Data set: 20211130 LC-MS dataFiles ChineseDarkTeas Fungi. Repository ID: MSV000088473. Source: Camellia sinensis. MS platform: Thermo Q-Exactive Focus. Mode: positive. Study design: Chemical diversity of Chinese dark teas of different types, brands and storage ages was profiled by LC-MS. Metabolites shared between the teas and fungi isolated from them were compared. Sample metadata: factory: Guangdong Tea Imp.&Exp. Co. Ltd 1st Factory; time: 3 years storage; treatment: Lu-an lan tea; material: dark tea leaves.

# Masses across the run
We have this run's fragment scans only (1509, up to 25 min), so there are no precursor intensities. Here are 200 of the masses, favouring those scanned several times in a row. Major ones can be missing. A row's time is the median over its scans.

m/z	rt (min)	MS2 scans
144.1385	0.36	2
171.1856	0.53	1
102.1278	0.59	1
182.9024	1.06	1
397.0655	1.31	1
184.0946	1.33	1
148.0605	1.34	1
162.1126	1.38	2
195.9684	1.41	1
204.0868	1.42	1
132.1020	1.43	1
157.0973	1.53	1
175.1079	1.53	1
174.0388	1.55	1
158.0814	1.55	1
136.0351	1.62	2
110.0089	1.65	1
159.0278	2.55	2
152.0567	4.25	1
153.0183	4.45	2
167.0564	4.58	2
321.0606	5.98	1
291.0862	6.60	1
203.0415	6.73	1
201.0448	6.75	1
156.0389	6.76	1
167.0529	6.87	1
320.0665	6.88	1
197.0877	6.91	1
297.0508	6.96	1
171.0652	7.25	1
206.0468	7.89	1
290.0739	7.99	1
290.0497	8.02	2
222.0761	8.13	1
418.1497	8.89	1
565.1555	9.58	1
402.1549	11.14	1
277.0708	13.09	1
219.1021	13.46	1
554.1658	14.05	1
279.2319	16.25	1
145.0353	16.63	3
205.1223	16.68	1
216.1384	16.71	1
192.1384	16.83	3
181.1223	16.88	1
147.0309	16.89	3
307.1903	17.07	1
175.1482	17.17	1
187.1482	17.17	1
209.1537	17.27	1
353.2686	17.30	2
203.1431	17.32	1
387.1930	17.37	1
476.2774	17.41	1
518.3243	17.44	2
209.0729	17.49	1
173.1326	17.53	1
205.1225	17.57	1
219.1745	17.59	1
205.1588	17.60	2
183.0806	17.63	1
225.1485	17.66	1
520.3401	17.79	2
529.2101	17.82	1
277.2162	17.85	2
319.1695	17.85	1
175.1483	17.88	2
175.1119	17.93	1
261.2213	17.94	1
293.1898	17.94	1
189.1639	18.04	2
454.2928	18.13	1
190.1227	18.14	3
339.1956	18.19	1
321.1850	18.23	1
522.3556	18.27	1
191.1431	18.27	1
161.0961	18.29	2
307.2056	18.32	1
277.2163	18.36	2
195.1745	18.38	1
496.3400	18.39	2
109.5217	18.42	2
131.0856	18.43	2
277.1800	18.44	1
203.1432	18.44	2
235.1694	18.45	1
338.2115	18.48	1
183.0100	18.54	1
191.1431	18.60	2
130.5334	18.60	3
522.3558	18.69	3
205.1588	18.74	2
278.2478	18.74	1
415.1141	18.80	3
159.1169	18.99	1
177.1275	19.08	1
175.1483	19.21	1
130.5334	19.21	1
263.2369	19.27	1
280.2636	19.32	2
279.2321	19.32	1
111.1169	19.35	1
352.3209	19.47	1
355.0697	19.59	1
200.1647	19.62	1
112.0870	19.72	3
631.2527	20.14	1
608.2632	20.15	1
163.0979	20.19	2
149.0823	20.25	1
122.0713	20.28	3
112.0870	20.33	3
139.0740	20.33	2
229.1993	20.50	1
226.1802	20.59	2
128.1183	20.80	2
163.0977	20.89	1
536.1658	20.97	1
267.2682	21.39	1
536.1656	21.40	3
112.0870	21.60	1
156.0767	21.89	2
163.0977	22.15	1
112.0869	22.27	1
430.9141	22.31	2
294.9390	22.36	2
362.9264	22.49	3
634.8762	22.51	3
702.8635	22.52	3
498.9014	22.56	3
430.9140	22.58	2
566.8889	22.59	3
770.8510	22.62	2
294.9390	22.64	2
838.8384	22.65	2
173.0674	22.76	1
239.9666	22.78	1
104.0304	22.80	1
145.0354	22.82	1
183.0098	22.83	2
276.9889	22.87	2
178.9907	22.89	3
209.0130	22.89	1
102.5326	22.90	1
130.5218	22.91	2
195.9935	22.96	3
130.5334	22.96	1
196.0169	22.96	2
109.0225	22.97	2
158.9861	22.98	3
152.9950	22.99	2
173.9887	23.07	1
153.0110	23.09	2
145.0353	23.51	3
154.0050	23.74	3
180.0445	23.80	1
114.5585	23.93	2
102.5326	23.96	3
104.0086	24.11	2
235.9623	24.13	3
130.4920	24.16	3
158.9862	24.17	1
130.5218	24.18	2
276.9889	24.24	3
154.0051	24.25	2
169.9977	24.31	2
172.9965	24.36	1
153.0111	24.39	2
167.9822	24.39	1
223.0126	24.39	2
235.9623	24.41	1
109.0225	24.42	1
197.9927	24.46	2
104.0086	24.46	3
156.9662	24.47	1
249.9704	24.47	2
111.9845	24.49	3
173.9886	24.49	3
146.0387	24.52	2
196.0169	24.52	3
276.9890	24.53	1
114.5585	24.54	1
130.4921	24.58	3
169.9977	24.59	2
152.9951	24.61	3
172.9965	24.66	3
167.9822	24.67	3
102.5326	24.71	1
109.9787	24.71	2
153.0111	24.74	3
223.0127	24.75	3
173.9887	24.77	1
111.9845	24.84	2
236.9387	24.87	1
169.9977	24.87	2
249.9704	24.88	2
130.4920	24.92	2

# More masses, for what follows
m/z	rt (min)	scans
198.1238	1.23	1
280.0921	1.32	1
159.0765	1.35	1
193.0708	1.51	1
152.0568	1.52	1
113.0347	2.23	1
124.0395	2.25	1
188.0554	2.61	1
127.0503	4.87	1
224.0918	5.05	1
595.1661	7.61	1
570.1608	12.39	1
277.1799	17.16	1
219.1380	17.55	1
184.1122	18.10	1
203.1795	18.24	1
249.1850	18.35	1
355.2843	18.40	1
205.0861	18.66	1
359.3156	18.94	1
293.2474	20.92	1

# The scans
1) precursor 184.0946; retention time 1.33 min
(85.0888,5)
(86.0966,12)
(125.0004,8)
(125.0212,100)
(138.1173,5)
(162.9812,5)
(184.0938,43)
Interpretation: Neutral losses: C3H9N to 125.0212. Peaks explained: 125.0212 C4H6NaO3+, 86.0966 C5H12N+. Tentatively Carnitine, C[N+](C)(C)CC(O)CC(=O)O (C7H15NO3, [M+Na]+).
Chance of each structure for C7H16NO3 [M+Na]+:
- Carnitine, C[N+](C)(C)CC(O)CC(=O)O, p=0.64
- not listed, p=0.36

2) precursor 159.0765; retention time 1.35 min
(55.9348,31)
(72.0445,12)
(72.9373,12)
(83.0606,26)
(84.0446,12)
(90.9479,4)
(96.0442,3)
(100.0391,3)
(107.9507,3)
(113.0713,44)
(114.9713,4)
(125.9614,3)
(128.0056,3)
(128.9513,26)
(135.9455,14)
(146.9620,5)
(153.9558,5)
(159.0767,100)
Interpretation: Neutral losses: CH2O2 to 113.0713, C2H5NO2 to 84.0446. Fragment formulas: 113.0713 C5H9N2O+, 84.0446 C4H6NO+, 83.0606 C4H7N2+, 72.0445 C3H6NO+. Tentatively 5-hydroxyectoine, CC1=NC(C(=O)O)C(O)CN1 (C6H10N2O3, [M+H]+).
Chance of each structure for C6H10N2O3 [M+H]+:
- 5-hydroxyectoine, CC1=NC(C(=O)O)C(O)CN1, p=0.59
- not listed, p=0.41

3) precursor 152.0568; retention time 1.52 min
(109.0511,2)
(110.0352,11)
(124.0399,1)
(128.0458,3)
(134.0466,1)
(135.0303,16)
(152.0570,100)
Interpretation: C5H5N5O, seen as [M+H]+. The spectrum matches guanine, n1c[nH]c2c(=O)nc(N)[nH]c12 (MSI level 2). Class: Organoheterocyclic compounds > Imidazopyrimidines.

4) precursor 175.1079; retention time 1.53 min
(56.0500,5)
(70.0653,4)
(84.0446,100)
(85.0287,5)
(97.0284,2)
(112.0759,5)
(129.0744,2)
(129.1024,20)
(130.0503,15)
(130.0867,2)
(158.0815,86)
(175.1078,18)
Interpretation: Neutral losses: NH3 to 158.0815, C2H7N to 130.0503, CH2O2 to 129.1024, C3H9NO2 to 84.0446. Likely Theanine, CCNC(=O)CCC(N)C(=O)O (C7H14N2O3, [M+H]+). Likely class: Carboxylic acids and derivatives.
Chance of each structure for C7H14N2O3 [M+H]+:
- Theanine, CCNC(=O)CCC(N)C(=O)O, p=0.88
- not listed, p=0.12

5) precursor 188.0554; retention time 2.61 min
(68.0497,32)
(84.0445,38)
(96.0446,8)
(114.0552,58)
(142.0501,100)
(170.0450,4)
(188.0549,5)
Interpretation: Neutral losses: CH2O2 to 142.0501, C2H2O3 to 114.0552. Tentatively 1-(carboxymethyl)-5-oxopyrrolidine-2-carboxylic acid, O=C(O)CN1C(=O)CCC1C(=O)O (C7H9NO5, [M+H]+). Likely class: Carboxylic acids and derivatives.
Chance of each structure for C7H9NO5 [M+H]+:
- 1-(carboxymethyl)-5-oxopyrrolidine-2-carboxylic acid, O=C(O)CN1C(=O)CCC1C(=O)O, p=0.51
- O=C(O)C(=O)C1CNC(C(=O)O)C1 (in silico), p=0.04
- not listed, p=0.45

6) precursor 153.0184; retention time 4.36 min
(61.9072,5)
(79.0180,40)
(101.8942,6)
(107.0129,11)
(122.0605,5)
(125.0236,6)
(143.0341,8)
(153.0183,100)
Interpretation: Fragment formulas: 125.0236 C6H5O3+, 79.0180 C5H3O+. Gallic acid, O=C(O)c1cc(O)c(O)c(O)c1; C7H6O5, [M+H-H2O]+. No standard was run. Likely class: Benzene and substituted derivatives.
Chance of each structure for C7H6O5 [M+H-H2O]+:
- Gallic acid, O=C(O)c1cc(O)c(O)c(O)c1, p=0.95
- not listed, p=0.05

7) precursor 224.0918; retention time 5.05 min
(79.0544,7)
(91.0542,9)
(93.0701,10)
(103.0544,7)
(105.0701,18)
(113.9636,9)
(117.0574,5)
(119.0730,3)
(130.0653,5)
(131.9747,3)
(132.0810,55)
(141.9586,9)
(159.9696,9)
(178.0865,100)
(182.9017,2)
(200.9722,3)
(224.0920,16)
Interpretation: Neutral losses: CH2O2 to 178.0865. Tentatively 2-(carboxymethylamino)-3-phenylpropanoic acid, O=C(O)CNC(Cc1ccccc1)C(=O)O (C11H13NO4, [M+H]+). Likely class: Carboxylic acids and derivatives.
Chance of each structure for C11H13NO4 [M+H]+:
- 2-(carboxymethylamino)-3-phenylpropanoic acid, O=C(O)CNC(Cc1ccccc1)C(=O)O, p=0.50
- not listed, p=0.50

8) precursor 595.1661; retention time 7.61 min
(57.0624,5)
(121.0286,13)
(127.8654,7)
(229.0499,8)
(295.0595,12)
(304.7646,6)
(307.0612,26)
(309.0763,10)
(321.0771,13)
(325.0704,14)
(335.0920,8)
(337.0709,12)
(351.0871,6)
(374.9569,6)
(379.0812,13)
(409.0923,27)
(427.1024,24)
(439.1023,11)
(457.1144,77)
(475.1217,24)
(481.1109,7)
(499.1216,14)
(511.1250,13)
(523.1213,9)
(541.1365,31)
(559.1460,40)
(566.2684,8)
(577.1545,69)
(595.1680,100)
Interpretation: The precursor loses H2O (water) to 577.1545, H4O2 (two waters) to 559.1460. Formula C27H30O15, ion [M+H]+. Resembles Vicenin 2 (O=c1cc(-c2ccc(O)cc2)oc2c(C3OC(CO)C(O)C(O)C3O)c(O)c(C3OC(CO)C(O)C(O)C3O)c(O)c12) but not peak for peak; possibly an isomer. Could also be 5,7-dihydroxy-3-(4-hydroxyphenyl)-6,8-bis[3,4,5-trihydroxy-6-(hydroxymethyl)oxan-2-yl]chromen-4-one (O=c1c(-c2ccc(O)cc2)coc2c(C3OC(CO)C(O)C(O)C3O)c(O)c(C3OC(CO)C(O)C(O)C3O)c(O)c12). Class: Phenylpropanoids and polyketides / Flavonoids.

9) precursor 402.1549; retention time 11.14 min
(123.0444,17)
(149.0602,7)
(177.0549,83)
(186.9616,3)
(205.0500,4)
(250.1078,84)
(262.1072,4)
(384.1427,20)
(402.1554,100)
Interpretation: Formula C21H23NO7, ion [M+H]+. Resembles Puerins I-IV (CCN1C(=O)CCC1c1c(O)cc(O)c2c1OC(c1ccc(O)c(O)c1)C(O)C2) but not peak for peak; possibly an isomer. Belongs to Phenylpropanoids and polyketides > Flavonoids.

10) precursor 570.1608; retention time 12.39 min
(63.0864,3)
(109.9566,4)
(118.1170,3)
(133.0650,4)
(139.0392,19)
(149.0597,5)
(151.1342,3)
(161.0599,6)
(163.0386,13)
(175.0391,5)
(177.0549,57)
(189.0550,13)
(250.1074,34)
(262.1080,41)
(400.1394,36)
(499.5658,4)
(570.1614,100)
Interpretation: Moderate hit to Purines V-VIII gallate, CCN1C(=O)CCC1c1c(O)cc(O)c2c1OC(c1cc(O)c(O)c(O)c1)C(OC(=O)c1cc(O)c(O)c(O)c1)C2; C28H27NO12 as [M+H]+. The formula is firmer than the structure.

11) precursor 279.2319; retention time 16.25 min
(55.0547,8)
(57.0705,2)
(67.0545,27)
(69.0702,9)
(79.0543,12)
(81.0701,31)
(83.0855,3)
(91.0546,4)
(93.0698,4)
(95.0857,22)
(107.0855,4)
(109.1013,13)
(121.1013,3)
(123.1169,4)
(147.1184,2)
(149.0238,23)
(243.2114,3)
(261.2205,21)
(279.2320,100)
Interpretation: Neutral losses: 2 H2O to 243.2114. Assigned product ions: 81.0701 C6H9+, 67.0545 C5H7+. A weak lead: FA 18:2;O, C18H32O3, [M+H-H2O]+.

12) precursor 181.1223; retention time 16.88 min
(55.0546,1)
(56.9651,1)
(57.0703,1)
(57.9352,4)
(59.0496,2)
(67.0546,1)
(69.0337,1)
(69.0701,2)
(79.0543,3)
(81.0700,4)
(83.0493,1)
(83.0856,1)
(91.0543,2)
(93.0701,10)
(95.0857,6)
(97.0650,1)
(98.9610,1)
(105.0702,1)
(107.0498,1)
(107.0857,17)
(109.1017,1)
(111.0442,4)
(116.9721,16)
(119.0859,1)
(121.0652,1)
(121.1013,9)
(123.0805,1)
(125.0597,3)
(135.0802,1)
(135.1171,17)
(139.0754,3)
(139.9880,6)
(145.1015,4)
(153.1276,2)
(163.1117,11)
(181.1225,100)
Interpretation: Losses: CH2O2 (formic acid (or H2O + CO)) to 135.1171, C3H6O2 (methyl acetate or propionic acid) to 107.0857. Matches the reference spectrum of Dihydroactinidiolide. Formula C11H16O2, ion [M+H]+, structure CC1(C)CCCC2(C)OC(=O)C=C12. Class: Benzofurans.

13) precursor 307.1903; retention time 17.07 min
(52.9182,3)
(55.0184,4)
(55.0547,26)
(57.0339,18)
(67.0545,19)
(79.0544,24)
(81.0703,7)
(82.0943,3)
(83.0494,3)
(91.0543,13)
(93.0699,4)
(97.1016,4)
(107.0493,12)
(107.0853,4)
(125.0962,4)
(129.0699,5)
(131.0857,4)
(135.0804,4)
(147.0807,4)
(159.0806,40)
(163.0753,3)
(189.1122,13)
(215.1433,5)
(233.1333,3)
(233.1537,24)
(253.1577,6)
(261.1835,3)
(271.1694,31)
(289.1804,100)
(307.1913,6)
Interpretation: Neutral losses: H2O to 289.1804, 2 H2O to 271.1694. Assigned product ions: 289.1804 C18H25O3+, 159.0806 C11H11O+. A weak lead: FA 18:5;O2, C18H26O4, [M+H]+.

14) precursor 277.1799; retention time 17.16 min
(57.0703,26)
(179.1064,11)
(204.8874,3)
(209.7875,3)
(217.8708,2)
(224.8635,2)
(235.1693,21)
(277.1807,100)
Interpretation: Neutral losses: C2H2O to 235.1693. Tentatively (2,6-ditert-butyl-4-formylphenyl) acetate, CC(=O)Oc1c(C(C)(C)C)cc(C=O)cc1C(C)(C)C or a related isomer (C17H24O3, [M+H]+).
Chance of each structure for C17H24O3 [M+H]+:
- (2,6-ditert-butyl-4-formylphenyl) acetate, CC(=O)Oc1c(C(C)(C)C)cc(C=O)cc1C(C)(C)C, p=0.28
- (2,4-ditert-butyl-6-formylphenyl) acetate, CC(=O)Oc1c(C=O)cc(C(C)(C)C)cc1C(C)(C)C, p=0.05
- (3,6-ditert-butyl-2-formylphenyl) acetate, CC(=O)Oc1c(C(C)(C)C)ccc(C(C)(C)C)c1C=O, p=0.03
- CC(=O)OC=C1C=C(C(C)(C)C)C(=O)C(C(C)(C)C)=C1, p=0.03
- not listed, p=0.61

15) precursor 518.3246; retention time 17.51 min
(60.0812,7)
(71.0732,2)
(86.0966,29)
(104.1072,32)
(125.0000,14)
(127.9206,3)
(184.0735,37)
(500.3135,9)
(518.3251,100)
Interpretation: Fragments are those of a lysophosphatidylcholine. Mass fits LPC 18:3, C26H48NO7P, as [M+H]+.

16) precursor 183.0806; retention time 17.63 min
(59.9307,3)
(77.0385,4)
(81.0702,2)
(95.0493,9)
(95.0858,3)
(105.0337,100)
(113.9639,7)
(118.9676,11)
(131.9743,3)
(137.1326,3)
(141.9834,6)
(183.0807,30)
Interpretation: Neutral losses: C6H6 to 105.0337. Likely Benzophenone, O=C(c1ccccc1)c1ccccc1 (C13H10O, [M+H]+). Likely class: Benzene and substituted derivatives.
Chance of each structure for C13H10O [M+H]+:
- Benzophenone, O=C(c1ccccc1)c1ccccc1, p=0.89
- not listed, p=0.11

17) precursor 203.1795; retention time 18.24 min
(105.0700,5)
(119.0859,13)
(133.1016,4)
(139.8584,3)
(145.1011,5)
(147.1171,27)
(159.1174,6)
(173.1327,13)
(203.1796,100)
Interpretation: Neutral losses: C4H8 to 147.1171. Tentatively 2,6-di-tert-butyl-4-methylphenol, Cc1cc(C(C)(C)C)c(O)c(C(C)(C)C)c1 (C15H24O, [M+H-H2O]+).
Chance of each structure for C15H24O [M+H-H2O]+:
- 2,6-di-tert-butyl-4-methylphenol, Cc1cc(C(C)(C)C)c(O)c(C(C)(C)C)c1, p=0.56
- not listed, p=0.44

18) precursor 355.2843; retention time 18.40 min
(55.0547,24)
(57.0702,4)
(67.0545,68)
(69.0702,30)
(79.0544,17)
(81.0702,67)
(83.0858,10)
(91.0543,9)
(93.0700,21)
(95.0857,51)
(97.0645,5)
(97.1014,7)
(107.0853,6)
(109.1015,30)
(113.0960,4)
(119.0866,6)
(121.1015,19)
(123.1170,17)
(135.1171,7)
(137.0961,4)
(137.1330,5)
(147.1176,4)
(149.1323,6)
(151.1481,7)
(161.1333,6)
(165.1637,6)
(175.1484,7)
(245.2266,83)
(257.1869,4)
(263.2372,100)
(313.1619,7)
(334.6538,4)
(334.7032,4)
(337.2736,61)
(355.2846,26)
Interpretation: Level 3: C21H38O4 | [M+H]+ | MG 18:2 or isomer. Double-bond position and branching are not determined. Class: monoacylglycerol.

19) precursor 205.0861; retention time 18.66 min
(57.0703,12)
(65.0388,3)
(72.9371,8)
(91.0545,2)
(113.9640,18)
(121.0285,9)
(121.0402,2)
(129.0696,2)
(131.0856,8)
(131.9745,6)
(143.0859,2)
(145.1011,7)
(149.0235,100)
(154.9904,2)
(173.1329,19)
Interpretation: Neutral losses: C4H8 to 149.0235. Peaks explained: 149.0235 C8H5O3+, 131.0856 C10H11+, 121.0285 C7H5O2+, 57.0703 C4H9+. Likely Monobutyl phthalate, CCCCOC(=O)c1ccccc1C(=O)O (C12H14O4, [M+H-H2O]+). Likely class: Benzene and substituted derivatives.
Chance of each structure for C12H14O4 [M+H-H2O]+:
- Monobutyl phthalate, CCCCOC(=O)c1ccccc1C(=O)O, p=0.71
- not listed, p=0.29

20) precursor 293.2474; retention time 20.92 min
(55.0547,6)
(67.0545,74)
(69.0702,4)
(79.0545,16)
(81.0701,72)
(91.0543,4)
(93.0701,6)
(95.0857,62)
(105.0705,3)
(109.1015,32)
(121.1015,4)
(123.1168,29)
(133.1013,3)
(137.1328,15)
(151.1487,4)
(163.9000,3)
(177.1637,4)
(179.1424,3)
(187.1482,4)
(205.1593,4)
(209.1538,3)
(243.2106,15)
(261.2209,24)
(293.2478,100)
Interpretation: Neutral losses: CH4O to 261.2209. Assigned product ions: 95.0857 C7H11+, 81.0701 C6H9+, 67.0545 C5H7+. Likely the lipid FA 18:3 methyl ester (C19H32O2, [M+H]+).

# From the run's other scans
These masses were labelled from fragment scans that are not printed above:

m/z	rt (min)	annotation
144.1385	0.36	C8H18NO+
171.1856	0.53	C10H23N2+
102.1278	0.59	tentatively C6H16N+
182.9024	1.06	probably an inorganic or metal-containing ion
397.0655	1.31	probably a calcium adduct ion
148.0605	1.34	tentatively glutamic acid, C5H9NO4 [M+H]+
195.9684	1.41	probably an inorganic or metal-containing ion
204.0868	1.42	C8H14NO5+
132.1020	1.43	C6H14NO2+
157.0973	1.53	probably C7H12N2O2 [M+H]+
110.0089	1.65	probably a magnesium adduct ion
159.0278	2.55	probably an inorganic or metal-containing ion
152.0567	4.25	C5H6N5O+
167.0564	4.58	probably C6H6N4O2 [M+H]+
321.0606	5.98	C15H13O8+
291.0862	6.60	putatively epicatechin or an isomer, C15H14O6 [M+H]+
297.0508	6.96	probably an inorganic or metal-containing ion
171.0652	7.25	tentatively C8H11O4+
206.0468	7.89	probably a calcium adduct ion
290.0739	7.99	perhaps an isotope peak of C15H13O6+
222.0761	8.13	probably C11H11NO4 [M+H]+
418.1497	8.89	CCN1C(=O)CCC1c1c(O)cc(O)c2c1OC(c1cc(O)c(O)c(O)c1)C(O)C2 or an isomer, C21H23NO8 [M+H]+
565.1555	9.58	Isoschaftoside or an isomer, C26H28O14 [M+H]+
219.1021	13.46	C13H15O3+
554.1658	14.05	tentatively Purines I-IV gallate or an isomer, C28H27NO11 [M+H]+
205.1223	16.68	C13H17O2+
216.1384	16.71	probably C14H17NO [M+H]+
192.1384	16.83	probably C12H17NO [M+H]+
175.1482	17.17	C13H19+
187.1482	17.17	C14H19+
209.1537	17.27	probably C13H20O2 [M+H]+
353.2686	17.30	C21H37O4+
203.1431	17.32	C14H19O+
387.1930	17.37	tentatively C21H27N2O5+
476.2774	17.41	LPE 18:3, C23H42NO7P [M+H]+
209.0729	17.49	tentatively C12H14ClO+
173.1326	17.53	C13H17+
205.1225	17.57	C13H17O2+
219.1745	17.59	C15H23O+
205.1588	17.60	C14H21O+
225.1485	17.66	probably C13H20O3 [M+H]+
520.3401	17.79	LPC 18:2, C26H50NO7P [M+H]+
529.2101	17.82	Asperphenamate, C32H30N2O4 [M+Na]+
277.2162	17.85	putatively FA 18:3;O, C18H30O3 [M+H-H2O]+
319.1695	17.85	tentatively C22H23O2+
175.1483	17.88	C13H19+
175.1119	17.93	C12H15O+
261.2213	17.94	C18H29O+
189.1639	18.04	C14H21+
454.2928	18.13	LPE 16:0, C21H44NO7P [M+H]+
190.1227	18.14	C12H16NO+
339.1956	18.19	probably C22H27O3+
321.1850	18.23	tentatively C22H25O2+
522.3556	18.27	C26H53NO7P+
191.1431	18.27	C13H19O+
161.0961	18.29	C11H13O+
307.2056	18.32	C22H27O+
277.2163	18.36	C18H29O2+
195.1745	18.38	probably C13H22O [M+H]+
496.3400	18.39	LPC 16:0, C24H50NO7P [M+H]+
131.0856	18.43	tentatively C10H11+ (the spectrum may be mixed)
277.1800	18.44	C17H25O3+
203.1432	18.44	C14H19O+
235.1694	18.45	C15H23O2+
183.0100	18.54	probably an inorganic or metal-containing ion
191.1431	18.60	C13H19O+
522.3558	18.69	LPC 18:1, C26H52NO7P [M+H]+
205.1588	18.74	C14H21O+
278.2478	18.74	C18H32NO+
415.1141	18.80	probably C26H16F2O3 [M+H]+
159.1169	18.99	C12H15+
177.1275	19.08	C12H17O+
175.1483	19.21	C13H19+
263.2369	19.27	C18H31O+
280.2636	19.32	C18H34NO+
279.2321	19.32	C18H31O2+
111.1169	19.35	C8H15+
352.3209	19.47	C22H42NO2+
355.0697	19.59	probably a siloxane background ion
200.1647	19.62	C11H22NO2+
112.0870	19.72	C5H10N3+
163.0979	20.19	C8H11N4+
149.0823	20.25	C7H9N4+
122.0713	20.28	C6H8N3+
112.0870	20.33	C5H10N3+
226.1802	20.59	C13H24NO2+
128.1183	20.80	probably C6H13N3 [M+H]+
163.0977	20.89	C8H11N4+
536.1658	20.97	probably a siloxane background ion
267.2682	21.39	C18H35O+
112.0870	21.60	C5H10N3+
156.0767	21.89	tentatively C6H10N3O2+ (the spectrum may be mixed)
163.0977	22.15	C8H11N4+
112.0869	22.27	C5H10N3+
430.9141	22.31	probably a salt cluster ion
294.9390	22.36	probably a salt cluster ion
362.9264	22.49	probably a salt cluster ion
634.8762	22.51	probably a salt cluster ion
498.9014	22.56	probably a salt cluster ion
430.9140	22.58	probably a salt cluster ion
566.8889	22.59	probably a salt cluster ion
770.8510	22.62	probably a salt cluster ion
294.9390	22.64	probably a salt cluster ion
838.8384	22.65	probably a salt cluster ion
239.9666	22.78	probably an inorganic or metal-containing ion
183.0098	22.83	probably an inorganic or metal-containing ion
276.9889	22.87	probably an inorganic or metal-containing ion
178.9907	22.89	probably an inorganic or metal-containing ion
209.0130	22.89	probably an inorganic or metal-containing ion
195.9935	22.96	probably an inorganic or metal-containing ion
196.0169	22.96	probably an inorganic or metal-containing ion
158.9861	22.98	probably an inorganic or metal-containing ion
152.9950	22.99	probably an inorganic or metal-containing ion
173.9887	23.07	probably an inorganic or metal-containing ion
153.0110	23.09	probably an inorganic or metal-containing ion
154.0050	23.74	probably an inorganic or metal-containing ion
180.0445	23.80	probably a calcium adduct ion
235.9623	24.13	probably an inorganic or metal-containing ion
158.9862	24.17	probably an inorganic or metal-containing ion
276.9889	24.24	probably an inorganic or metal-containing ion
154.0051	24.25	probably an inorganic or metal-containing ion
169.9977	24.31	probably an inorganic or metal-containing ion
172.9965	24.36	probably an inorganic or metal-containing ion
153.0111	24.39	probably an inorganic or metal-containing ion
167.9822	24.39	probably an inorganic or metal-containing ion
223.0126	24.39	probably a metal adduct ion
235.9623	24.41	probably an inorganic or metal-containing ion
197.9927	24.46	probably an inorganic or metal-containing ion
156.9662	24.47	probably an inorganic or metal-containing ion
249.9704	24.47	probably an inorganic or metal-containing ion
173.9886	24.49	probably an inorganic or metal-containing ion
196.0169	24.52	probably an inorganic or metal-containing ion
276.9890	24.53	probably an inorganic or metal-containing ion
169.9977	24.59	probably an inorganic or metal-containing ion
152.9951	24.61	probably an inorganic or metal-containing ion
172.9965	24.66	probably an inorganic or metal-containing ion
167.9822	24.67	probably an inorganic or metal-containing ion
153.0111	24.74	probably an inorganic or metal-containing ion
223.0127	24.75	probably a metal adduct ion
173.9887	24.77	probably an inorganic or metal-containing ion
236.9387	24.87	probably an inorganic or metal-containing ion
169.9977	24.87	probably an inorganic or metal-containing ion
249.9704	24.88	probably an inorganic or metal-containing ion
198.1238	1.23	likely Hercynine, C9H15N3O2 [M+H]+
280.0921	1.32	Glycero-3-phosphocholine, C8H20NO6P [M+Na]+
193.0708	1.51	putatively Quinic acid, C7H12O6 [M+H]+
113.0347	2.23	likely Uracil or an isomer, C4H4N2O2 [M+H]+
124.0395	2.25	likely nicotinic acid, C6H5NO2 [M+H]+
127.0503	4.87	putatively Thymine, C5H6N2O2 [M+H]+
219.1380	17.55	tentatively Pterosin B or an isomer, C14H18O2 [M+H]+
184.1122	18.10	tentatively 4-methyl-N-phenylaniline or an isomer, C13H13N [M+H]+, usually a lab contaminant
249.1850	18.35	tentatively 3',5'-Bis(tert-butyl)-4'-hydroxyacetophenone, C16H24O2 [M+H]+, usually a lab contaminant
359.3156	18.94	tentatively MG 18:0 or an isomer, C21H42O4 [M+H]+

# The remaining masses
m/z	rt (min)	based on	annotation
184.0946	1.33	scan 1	tentatively Carnitine, C7H15NO3 [M+Na]+
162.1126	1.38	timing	probably [M+H]+ of the molecule that gives 184.0946 (tentatively Carnitine)
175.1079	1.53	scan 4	likely Theanine, C7H14N2O3 [M+H]+
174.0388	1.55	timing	probably [M+Na]+ of the molecule that gives 152.0568 (putatively guanine)
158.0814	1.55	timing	probably [M+H-NH3]+ of the molecule that gives 175.1079 (likely Theanine)
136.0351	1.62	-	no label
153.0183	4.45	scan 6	Gallic acid, C7H6O5 [M+H-H2O]+
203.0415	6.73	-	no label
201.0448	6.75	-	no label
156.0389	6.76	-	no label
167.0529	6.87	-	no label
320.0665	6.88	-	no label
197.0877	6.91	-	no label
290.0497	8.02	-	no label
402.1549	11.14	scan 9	tentatively Puerins I-IV or an isomer, C21H23NO7 [M+H]+
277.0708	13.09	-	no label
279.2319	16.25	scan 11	tentatively FA 18:2;O, C18H32O3 [M+H-H2O]+
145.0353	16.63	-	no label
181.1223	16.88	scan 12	putatively Dihydroactinidiolide, C11H16O2 [M+H]+
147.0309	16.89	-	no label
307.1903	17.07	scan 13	tentatively FA 18:5;O2, C18H26O4 [M+H]+
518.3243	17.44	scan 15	LPC 18:3, C26H48NO7P [M+H]+
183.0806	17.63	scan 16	likely Benzophenone, C13H10O [M+H]+, usually a lab contaminant
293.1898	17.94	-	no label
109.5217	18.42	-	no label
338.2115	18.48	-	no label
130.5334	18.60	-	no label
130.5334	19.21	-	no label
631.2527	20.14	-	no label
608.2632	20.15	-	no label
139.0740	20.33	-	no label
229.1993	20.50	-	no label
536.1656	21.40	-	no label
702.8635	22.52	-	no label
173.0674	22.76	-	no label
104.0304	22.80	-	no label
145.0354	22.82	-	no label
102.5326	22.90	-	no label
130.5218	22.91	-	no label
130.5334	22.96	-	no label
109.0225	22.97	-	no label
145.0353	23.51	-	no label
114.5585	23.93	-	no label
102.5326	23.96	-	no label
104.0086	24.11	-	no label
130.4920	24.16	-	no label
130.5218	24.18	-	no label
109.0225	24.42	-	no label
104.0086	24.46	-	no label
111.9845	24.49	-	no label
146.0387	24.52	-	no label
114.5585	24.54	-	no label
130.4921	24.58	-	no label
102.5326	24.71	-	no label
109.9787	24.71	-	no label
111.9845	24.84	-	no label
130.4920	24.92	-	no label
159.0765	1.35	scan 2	tentatively 5-hydroxyectoine, C6H10N2O3 [M+H]+
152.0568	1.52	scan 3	putatively guanine, C5H5N5O [M+H]+
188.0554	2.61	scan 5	tentatively 1-(carboxymethyl)-5-oxopyrrolidine-2-carboxylic acid, C7H9NO5 [M+H]+
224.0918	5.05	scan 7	tentatively 2-(carboxymethylamino)-3-phenylpropanoic acid, C11H13NO4 [M+H]+
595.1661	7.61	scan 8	tentatively Vicenin 2 or an isomer, C27H30O15 [M+H]+
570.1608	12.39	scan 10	tentatively Purines V-VIII gallate or an isomer, C28H27NO12 [M+H]+
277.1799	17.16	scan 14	tentatively (2,6-ditert-butyl-4-formylphenyl) acetate or an isomer, C17H24O3 [M+H]+, usually a lab contaminant
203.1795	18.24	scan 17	tentatively 2,6-di-tert-butyl-4-methylphenol, C15H24O [M+H-H2O]+, usually a lab contaminant
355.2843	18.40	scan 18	tentatively MG 18:2 or an isomer, C21H38O4 [M+H]+
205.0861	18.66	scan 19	likely Monobutyl phthalate, C12H14O4 [M+H-H2O]+, usually a lab contaminant
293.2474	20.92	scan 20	likely FA 18:3 methyl ester, C19H32O2 [M+H]+

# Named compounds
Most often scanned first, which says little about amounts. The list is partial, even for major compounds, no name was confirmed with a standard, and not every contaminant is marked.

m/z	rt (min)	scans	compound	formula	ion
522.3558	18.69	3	LPC 18:1	C26H52NO7P	[M+H]+
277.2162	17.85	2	putatively FA 18:3;O	C18H30O3	[M+H-H2O]+
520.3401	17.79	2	LPC 18:2	C26H50NO7P	[M+H]+
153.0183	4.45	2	Gallic acid	C7H6O5	[M+H-H2O]+
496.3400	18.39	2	LPC 16:0	C24H50NO7P	[M+H]+
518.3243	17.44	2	LPC 18:3	C26H48NO7P	[M+H]+
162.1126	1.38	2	tentatively Carnitine	C7H15NO3	probably [M+H]+
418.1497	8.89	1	CCN1C(=O)CCC1c1c(O)cc(O)c2c1OC(c1cc(O)c(O)c(O)c1)C(O)C2 or an isomer	C21H23NO8	[M+H]+
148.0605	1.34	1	tentatively glutamic acid	C5H9NO4	[M+H]+
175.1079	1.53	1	likely Theanine	C7H14N2O3	[M+H]+
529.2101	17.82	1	Asperphenamate	C32H30N2O4	[M+Na]+
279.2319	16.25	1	tentatively FA 18:2;O	C18H32O3	[M+H-H2O]+
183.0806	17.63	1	likely Benzophenone, usually a lab contaminant	C13H10O	[M+H]+
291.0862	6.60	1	putatively epicatechin or an isomer	C15H14O6	[M+H]+
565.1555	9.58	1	Isoschaftoside or an isomer	C26H28O14	[M+H]+
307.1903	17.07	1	tentatively FA 18:5;O2	C18H26O4	[M+H]+
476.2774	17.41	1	LPE 18:3	C23H42NO7P	[M+H]+
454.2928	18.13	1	LPE 16:0	C21H44NO7P	[M+H]+
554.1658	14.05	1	tentatively Purines I-IV gallate or an isomer	C28H27NO11	[M+H]+
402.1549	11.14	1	tentatively Puerins I-IV or an isomer	C21H23NO7	[M+H]+
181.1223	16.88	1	putatively Dihydroactinidiolide	C11H16O2	[M+H]+
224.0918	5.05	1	tentatively 2-(carboxymethylamino)-3-phenylpropanoic acid	C11H13NO4	[M+H]+
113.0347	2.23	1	likely Uracil or an isomer	C4H4N2O2	[M+H]+
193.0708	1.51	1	putatively Quinic acid	C7H12O6	[M+H]+
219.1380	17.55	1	tentatively Pterosin B or an isomer	C14H18O2	[M+H]+
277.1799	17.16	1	tentatively (2,6-ditert-butyl-4-formylphenyl) acetate or an isomer, usually a lab contaminant	C17H24O3	[M+H]+
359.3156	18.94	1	tentatively MG 18:0 or an isomer	C21H42O4	[M+H]+
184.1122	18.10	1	tentatively 4-methyl-N-phenylaniline or an isomer, usually a lab contaminant	C13H13N	[M+H]+
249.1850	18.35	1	tentatively 3',5'-Bis(tert-butyl)-4'-hydroxyacetophenone, usually a lab contaminant	C16H24O2	[M+H]+
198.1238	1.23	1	likely Hercynine	C9H15N3O2	[M+H]+
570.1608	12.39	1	tentatively Purines V-VIII gallate or an isomer	C28H27NO12	[M+H]+
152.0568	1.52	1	putatively guanine	C5H5N5O	[M+H]+
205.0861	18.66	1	likely Monobutyl phthalate, usually a lab contaminant	C12H14O4	[M+H-H2O]+
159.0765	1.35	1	tentatively 5-hydroxyectoine	C6H10N2O3	[M+H]+
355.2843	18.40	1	tentatively MG 18:2 or an isomer	C21H38O4	[M+H]+
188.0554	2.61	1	tentatively 1-(carboxymethyl)-5-oxopyrrolidine-2-carboxylic acid	C7H9NO5	[M+H]+
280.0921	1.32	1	Glycero-3-phosphocholine	C8H20NO6P	[M+Na]+
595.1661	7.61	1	tentatively Vicenin 2 or an isomer	C27H30O15	[M+H]+
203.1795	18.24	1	tentatively 2,6-di-tert-butyl-4-methylphenol, usually a lab contaminant	C15H24O	[M+H-H2O]+
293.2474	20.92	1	likely FA 18:3 methyl ester	C19H32O2	[M+H]+
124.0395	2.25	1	likely nicotinic acid	C6H5NO2	[M+H]+
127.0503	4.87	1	putatively Thymine	C5H6N2O2	[M+H]+